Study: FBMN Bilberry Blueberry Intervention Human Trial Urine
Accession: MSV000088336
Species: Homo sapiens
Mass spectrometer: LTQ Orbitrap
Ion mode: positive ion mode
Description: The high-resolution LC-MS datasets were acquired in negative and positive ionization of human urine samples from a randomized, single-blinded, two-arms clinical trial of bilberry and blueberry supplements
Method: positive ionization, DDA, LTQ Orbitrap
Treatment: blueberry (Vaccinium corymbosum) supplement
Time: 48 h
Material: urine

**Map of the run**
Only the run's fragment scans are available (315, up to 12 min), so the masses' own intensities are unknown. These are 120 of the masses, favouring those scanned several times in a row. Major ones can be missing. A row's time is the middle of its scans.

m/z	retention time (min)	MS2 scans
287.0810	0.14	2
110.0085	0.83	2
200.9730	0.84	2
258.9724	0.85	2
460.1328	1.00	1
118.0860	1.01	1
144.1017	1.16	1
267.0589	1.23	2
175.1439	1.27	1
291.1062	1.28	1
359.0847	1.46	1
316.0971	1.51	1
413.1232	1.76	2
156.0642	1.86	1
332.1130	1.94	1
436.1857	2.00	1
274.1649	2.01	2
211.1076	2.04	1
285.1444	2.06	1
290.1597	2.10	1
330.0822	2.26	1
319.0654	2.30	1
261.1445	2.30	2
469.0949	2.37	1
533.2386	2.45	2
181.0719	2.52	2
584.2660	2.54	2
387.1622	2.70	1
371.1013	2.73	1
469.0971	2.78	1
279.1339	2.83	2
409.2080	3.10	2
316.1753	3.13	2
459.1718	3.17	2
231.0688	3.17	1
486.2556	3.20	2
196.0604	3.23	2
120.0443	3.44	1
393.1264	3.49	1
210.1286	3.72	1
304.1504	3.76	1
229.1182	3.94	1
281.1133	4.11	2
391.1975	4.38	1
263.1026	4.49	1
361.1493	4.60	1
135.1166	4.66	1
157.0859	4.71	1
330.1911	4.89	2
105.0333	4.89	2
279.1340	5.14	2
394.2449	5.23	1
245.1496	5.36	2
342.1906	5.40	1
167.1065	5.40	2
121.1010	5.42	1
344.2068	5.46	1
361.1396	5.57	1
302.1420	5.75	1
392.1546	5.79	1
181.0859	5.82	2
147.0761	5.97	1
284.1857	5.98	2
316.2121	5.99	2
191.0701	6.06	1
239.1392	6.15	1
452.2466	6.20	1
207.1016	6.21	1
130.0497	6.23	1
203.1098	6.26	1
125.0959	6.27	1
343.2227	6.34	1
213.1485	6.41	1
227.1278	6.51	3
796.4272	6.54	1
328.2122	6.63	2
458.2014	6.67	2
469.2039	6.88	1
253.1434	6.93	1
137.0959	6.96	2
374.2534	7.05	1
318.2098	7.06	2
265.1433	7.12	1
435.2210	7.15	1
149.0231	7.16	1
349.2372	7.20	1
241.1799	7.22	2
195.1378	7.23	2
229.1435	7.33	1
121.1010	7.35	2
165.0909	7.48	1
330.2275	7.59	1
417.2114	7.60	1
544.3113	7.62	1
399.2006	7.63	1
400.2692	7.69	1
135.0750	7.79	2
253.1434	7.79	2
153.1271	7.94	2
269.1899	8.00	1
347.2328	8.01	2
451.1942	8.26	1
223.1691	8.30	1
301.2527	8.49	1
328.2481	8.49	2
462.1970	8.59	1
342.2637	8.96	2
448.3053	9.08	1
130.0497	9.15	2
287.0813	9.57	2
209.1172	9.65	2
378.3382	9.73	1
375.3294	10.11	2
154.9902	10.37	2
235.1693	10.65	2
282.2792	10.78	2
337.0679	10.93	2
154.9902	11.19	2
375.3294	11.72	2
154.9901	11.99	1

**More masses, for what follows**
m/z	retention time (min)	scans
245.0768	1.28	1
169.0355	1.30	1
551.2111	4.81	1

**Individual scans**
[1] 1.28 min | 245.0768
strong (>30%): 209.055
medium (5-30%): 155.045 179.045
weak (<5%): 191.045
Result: [M+H]+ of Pseudouridine (C9H12N2O6); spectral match. O=c1[nH]cc(C2OC(CO)C(O)C2O)c(=O)[nH]1.
Peak formulas, by exact mass: m/z 209.055 C9H9N2O4+ loss of 2 H2O; m/z 191.045 C9H7N2O3+ loss of 3 H2O; m/z 179.045 C8H7N2O3+; m/z 155.045 C6H7N2O3+ loss of C3H6O3

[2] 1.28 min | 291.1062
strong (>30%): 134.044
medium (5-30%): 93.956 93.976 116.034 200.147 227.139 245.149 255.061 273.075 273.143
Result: Likely N-Acetyl-L-carnosine, CC(=O)NCCC(=O)NC(Cc1cnc[nH]1)C(=O)O (C11H16N4O4, [M+Na]+). This ion alone may not settle the call. Confidence 0.84.
Peak formulas, by exact mass: m/z 134.044 C4H8NO4+; m/z 116.034 C4H6NO3+

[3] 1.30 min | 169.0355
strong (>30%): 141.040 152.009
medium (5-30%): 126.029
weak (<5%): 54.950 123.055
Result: [M+H]+ of C5H4N4O3; a weak lead is Uric acid, O=c1[nH]c(=O)c2[nH]c(O)nc2[nH]1 or something close to it. A better scan would help confirm this. Confidence 0.62.
Ranked candidates for C5H4N4O3 [M+H]+: Uric acid, O=c1[nH]c(=O)c2[nH]c(O)nc2[nH]1 0.44; 2,4-dihydro-1H-pyrazolo[4,3-d]pyrimidine-3,5,7-trione, O=c1[nH]c(=O)c2[nH][nH]c(=O)c2[nH]1 0.07; other 0.49
Peak formulas, by exact mass: m/z 141.040 C4H5N4O2+ loss of CO; m/z 126.029 C4H4N3O2+ loss of HNCO

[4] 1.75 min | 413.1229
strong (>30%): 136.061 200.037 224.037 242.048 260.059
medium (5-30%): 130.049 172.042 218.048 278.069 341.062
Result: Ion C15H21N6O6S+, likely [M+H]+ of C15H20N6O6S; structure open. Confidence 0.98. Class: 5'-deoxyribonucleosides.
Ranked candidates for C15H20N6O6S [M+H]+: CC(=O)NC(CSCC1OC(n2cnc3c(N)ncnc32)C(O)C1O)C(=O)O (in silico) 0.19; other 0.81
Peak formulas, by exact mass: m/z 242.048 C10H12NO4S+; m/z 224.037 C10H10NO3S+; m/z 218.048 C8H12NO4S+; m/z 200.037 C8H10NO3S+; m/z 172.042 C7H10NO2S+; m/z 136.061 C5H6N5+; m/z 130.049 C5H8NO3+

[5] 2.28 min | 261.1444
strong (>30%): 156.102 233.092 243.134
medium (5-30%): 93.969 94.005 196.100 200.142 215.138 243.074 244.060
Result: Ion C11H21N2O5+, likely [M+H]+ of C11H20N2O5; structure open. Confidence 0.82.
Ranked candidates for C11H20N2O5 [M+H]+: pochonicine, CC(=O)NCC1C(O)C(O)C2C(O)CC(CO)N12 0.13; other 0.87
Peak formulas, by exact mass: m/z 243.134 C11H19N2O4+ loss of H2O; m/z 215.138 C10H19N2O3+ loss of CH2O2; m/z 156.102 C8H14NO2+

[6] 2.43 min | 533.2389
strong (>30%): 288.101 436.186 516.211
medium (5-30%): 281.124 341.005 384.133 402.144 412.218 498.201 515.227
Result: Ion C21H37N6O8S+, likely [M+H]+ of C21H36N6O8S; structure open. Confidence 0.97. Class: Polypeptides.
Peak formulas, by exact mass: m/z 516.211 C21H34N5O8S+ loss of NH3; m/z 515.227 C21H35N6O7S+ loss of H2O; m/z 498.201 C21H32N5O7S+ loss of H2O + NH3; m/z 436.186 C16H30N5O7S+ loss of C5H7NO; m/z 412.218 C18H30N5O6+; m/z 384.133 C15H22N5O5S+; m/z 281.124 C12H17N4O4+

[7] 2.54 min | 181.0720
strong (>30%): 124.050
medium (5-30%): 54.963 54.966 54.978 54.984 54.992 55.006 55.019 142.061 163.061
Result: Ion C7H9N4O2+, likely [M+H]+ of C7H8N4O2; structure open. Confidence 0.99.
Ranked candidates for C7H8N4O2 [M+H]+: Theophylline, Cn1c(=O)c2[nH]cnc2n(C)c1=O 0.24; 1,9-dimethyl-7H-purine-6,8-dione, Cn1cnc2c([nH]c(=O)n2C)c1=O 0.12; Paraxanthine, Cn1c(O)nc2ncn(C)c2c1=O 0.12; Cn1c2ncnc-2c(O)n(C)c1=O 0.12; other 0.40
Peak formulas, by exact mass: m/z 163.061 C7H7N4O+ loss of H2O; m/z 142.061 C5H8N3O2+ loss of C2HN; m/z 124.050 C5H6N3O+ loss of C2H3NO

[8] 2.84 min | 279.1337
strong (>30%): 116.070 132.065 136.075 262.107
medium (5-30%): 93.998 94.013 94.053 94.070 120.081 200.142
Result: Ion C14H19N2O4+, likely [M+H]+ of C14H18N2O4; structure open. Confidence 0.81.
Peak formulas, by exact mass: m/z 262.107 C14H16NO4+ loss of NH3; m/z 136.075 C8H10NO+; m/z 132.065 C5H10NO3+; m/z 120.081 C8H10N+; m/z 116.070 C5H10NO2+; m/z 94.053 C5H6N2+•; m/z 94.013 CH4NO4+

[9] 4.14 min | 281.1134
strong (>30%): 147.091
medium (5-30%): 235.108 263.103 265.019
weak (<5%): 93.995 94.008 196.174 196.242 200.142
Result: Ion C13H17N2O5+, likely [M+H]+ of C13H16N2O5; structure open. Confidence 0.81.
Peak formulas, by exact mass: m/z 263.103 C13H15N2O4+ loss of H2O; m/z 235.108 C12H15N2O3+ loss of CH2O2; m/z 147.091 C9H11N2+

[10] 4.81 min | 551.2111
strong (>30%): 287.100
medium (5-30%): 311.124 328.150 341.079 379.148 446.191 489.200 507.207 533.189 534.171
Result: [2M+Na]+ of C13H16N2O4; best candidate, uncertain: Phenylacetylglutamine, NC(=O)CCC(NC(=O)Cc1ccccc1)C(=O)O. This ion alone may not settle the call. Confidence 0.53.
Peak formulas, by exact mass: m/z 379.148 C18H23N2O7+; m/z 341.079 C20H14NaO4+; m/z 287.100 C13H16N2NaO4+

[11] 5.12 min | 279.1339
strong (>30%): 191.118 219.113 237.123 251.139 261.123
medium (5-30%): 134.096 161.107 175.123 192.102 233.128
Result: Ion C14H19N2O4+, likely [M+H]+ of C14H18N2O4; structure open. Confidence 0.95.
Peak formulas, by exact mass: m/z 261.123 C14H17N2O3+ loss of H2O; m/z 251.139 C13H19N2O3+ loss of CO; m/z 237.123 C12H17N2O3+ loss of C2H2O; m/z 233.128 C13H17N2O2+ loss of CH2O2; m/z 219.113 C12H15N2O2+ loss of C2H4O2; m/z 192.102 C11H14NO2+ loss of C3H5NO2; m/z 191.118 C11H15N2O+ loss of C3H4O3; m/z 175.123 C11H15N2+; m/z 161.107 C10H13N2+; m/z 134.096 C9H12N+

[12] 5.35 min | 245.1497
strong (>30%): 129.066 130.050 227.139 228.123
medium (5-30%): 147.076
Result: Ion C11H21N2O4+, likely [M+H]+ of C11H20N2O4; structure open. Confidence 0.99. Class: Carboxylic acids and derivatives.
Ranked candidates for C11H20N2O4 [M+H]+: isocaproylglutamine, CC(C)CCC(=O)NC(CCC(N)=O)C(=O)O 0.08; hexanoylglutamine, CCCCCC(=O)NC(CCC(N)=O)C(=O)O 0.07; other 0.85
Peak formulas, by exact mass: m/z 228.123 C11H18NO4+ loss of NH3; m/z 227.139 C11H19N2O3+ loss of H2O; m/z 147.076 C5H11N2O3+ loss of C6H10O; m/z 130.050 C5H8NO3+; m/z 129.066 C5H9N2O2+

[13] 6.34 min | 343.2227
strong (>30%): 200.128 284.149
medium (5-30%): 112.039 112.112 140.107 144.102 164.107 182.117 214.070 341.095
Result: Ion C17H31N2O5+, likely [M+H]+ of C17H30N2O5; structure open. Confidence 0.73. Class: Fatty Acyls.
Peak formulas, by exact mass: m/z 284.149 C14H22NO5+ loss of C3H9N; m/z 214.070 C9H12NO5+; m/z 182.117 C10H16NO2+; m/z 164.107 C10H14NO+; m/z 144.102 C7H14NO2+; m/z 140.107 C8H14NO+; m/z 112.112 C7H14N+; m/z 112.039 C5H6NO2+

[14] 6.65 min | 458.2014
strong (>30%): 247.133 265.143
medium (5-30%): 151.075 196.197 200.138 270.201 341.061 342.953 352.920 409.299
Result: Ion C21H32NO10+, likely [M+NH4]+ of C21H28O10; structure open. A better scan would help confirm this. Confidence 0.77.
Peak formulas, by exact mass: m/z 265.143 C15H21O4+; m/z 247.133 C15H19O3+; m/z 151.075 C9H11O2+

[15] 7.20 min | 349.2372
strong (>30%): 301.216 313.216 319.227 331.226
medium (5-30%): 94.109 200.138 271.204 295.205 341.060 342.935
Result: [M+H]+ of C21H32O4; best candidate, uncertain: Alfadolone, CC12CC(=O)C3C(CCC4CC(O)CCC43C)C1CCC2C(=O)CO. Confidence 0.56.
Ranked candidates for C21H32O4 [M+H]+: Alfadolone, CC12CC(=O)C3C(CCC4CC(O)CCC43C)C1CCC2C(=O)CO 0.56; CC(=O)C1(O)CCC2C3CCC4CC(O)CCC4(C)C3C(=O)CC21C 0.25; 5beta-dihydrocorticosterone, CC12CC(O)C3C(CCC4CC(=O)CCC43C)C1CCC2C(=O)CO 0.10; other 0.09
Peak formulas, by exact mass: m/z 331.226 C21H31O3+ loss of H2O; m/z 319.227 C20H31O3+ loss of CH2O; m/z 313.216 C21H29O2+ loss of 2 H2O; m/z 301.216 C20H29O2+ loss of CH4O2; m/z 295.205 C21H27O+ loss of 3 H2O; m/z 271.204 C19H27O+ loss of C2H6O3

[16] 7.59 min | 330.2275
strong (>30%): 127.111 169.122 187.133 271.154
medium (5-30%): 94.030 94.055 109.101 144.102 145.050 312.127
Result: A weak lead: CAR 10:1;O, C17H31NO5, [M+H]+. Confidence 0.51.
Peak formulas, by exact mass: m/z 271.154 C14H23O5+ loss of C3H9N; m/z 187.133 C10H19O3+; m/z 169.122 C10H17O2+; m/z 145.050 C6H9O4+; m/z 144.102 C7H14NO2+; m/z 127.111 C8H15O+; m/z 109.101 C8H13+

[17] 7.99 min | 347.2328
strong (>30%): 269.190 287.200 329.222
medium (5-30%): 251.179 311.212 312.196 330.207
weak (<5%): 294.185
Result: Ion C20H31N2O3+, likely [M+H]+ of C20H30N2O3; structure open. Confidence 0.93.
Ranked candidates for C20H30N2O3 [M+H]+: CC12CC(O)C3C(CCC4=CC(NC(N)=O)CCC43C)C1CCC2=O 0.15; other 0.85
Peak formulas, by exact mass: m/z 330.207 C20H28NO3+ loss of NH3; m/z 329.222 C20H29N2O2+ loss of H2O; m/z 312.196 C20H26NO2+ loss of H2O + NH3; m/z 311.212 C20H27N2O+ loss of 2 H2O; m/z 294.185 C20H24NO+ loss of 2 H2O + NH3; m/z 287.200 C19H27O2+ loss of CH4N2O; m/z 269.190 C19H25O+ loss of CH6N2O2; m/z 251.179 C19H23+

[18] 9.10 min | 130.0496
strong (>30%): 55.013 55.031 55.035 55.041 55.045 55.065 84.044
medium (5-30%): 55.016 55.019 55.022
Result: Ion C5H8NO3+, likely [M+H]+ of C5H7NO3; structure open. Much of the strong signal is not assigned to this ion.

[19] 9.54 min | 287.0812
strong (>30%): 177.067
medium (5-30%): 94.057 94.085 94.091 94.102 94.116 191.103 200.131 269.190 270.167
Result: Ion C9H21O6P2+, likely [M+H]+ of C9H20O6P2; structure open. A better scan would help confirm this. Confidence 0.70.
Ranked candidates for C9H20O6P2 [M+H]+: CCC1(COP(C)(=O)OC)COP(C)(=O)OC1 0.24; other 0.76
Peak formulas, by exact mass: m/z 177.067 C7H14O3P+

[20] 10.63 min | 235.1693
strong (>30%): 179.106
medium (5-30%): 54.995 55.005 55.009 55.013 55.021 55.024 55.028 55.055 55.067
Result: Ion C15H23O2+, likely [M+H]+ of C15H22O2; structure open. Much of the strong signal is not assigned to this ion.

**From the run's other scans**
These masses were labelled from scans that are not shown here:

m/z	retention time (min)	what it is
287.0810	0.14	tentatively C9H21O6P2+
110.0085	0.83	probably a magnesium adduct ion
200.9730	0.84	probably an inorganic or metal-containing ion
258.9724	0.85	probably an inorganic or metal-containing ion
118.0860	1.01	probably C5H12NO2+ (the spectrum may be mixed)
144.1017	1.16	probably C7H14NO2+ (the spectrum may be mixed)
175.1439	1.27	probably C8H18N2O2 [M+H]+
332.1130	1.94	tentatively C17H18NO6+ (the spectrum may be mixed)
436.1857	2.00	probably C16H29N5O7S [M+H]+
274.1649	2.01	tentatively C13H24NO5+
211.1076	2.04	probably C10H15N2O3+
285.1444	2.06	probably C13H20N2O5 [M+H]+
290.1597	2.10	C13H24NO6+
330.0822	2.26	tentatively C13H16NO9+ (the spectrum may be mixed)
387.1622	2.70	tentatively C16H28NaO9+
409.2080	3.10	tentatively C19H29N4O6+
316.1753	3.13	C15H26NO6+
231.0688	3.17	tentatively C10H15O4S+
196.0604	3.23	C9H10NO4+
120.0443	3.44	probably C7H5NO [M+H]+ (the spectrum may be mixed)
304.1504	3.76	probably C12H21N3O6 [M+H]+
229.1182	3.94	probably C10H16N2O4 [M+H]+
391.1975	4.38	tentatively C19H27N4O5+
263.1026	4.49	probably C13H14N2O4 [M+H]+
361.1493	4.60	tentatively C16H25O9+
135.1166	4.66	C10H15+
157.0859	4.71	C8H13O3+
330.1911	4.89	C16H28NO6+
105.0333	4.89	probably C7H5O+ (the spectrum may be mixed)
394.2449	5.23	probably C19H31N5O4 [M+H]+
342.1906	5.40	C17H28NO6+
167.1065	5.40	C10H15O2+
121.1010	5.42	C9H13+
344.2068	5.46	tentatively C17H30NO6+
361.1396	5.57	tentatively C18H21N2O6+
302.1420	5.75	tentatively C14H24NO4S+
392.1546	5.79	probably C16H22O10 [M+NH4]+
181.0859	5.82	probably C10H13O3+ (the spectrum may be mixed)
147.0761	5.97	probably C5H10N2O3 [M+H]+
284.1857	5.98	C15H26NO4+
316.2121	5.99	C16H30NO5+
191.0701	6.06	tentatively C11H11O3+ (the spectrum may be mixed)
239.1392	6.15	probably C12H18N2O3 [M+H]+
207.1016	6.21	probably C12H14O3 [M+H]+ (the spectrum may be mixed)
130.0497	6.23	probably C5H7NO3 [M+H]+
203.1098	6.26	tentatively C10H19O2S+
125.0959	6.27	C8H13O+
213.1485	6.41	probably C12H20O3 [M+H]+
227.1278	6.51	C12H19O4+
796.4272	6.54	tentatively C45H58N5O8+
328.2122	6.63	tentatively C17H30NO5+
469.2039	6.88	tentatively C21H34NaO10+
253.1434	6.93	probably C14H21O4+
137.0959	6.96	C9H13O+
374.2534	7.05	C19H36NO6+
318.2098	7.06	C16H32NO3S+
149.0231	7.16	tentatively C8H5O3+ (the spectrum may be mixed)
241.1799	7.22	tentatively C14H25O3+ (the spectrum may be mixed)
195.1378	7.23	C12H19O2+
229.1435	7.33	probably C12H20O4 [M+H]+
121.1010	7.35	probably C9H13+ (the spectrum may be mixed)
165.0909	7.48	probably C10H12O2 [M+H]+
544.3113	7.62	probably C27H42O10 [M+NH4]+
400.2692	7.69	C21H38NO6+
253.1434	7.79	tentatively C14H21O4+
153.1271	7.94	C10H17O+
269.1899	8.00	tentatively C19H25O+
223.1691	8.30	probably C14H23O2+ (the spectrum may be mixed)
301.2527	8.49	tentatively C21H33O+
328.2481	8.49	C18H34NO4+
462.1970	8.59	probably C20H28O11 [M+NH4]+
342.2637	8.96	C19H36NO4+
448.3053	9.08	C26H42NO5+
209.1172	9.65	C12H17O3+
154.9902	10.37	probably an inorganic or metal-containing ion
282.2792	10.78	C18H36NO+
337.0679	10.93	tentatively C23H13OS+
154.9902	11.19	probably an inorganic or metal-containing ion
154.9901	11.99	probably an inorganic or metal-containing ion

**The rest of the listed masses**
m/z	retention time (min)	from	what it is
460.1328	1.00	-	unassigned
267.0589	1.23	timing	probably [M+Na]+ of the molecule that gives 245.0768 (putatively Pseudouridine)
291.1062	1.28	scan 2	likely N-Acetyl-L-carnosine, C11H16N4O4 [M+Na]+
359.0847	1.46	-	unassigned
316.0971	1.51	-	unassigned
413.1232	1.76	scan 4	probably C15H20N6O6S [M+H]+
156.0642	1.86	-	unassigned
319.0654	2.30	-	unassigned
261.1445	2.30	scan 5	probably C11H20N2O5 [M+H]+
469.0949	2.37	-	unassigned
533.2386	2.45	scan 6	probably C21H36N6O8S [M+H]+
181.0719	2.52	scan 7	probably C7H8N4O2 [M+H]+
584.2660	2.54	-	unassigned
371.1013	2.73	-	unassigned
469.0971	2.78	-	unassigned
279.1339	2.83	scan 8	probably C14H18N2O4 [M+H]+
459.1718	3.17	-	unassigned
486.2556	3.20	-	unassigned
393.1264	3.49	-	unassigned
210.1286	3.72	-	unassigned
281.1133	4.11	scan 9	probably C13H16N2O5 [M+H]+
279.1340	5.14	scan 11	probably C14H18N2O4 [M+H]+
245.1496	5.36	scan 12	probably C11H20N2O4 [M+H]+
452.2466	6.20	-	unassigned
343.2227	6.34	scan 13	probably C17H30N2O5 [M+H]+
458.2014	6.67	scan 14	probably C21H28O10 [M+NH4]+
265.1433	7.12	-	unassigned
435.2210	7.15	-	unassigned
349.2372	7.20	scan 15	tentatively Alfadolone, C21H32O4 [M+H]+
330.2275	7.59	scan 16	tentatively CAR 10:1;O, C17H31NO5 [M+H]+
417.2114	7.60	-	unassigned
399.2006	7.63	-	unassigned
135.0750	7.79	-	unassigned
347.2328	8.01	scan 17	probably C20H30N2O3 [M+H]+
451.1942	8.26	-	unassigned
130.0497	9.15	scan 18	probably C5H7NO3 [M+H]+ (the spectrum may be mixed)
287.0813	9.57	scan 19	probably C9H20O6P2 [M+H]+
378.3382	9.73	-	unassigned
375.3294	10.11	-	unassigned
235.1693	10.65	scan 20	probably C15H22O2 [M+H]+ (the spectrum may be mixed)
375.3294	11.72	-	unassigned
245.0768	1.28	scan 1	putatively Pseudouridine, C9H12N2O6 [M+H]+
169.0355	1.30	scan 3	tentatively Uric acid or an isomer, C5H4N4O3 [M+H]+
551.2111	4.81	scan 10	tentatively Phenylacetylglutamine, C13H16N2O4 [2M+Na]+

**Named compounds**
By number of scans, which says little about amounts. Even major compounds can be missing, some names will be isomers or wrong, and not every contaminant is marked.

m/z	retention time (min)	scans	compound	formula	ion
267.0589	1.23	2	putatively Pseudouridine	C9H12N2O6	probably [M+Na]+
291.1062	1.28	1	likely N-Acetyl-L-carnosine	C11H16N4O4	[M+Na]+
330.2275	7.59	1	tentatively CAR 10:1;O	C17H31NO5	[M+H]+
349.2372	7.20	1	tentatively Alfadolone	C21H32O4	[M+H]+
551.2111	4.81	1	tentatively Phenylacetylglutamine	C13H16N2O4	[2M+Na]+
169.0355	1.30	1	tentatively Uric acid or an isomer	C5H4N4O3	[M+H]+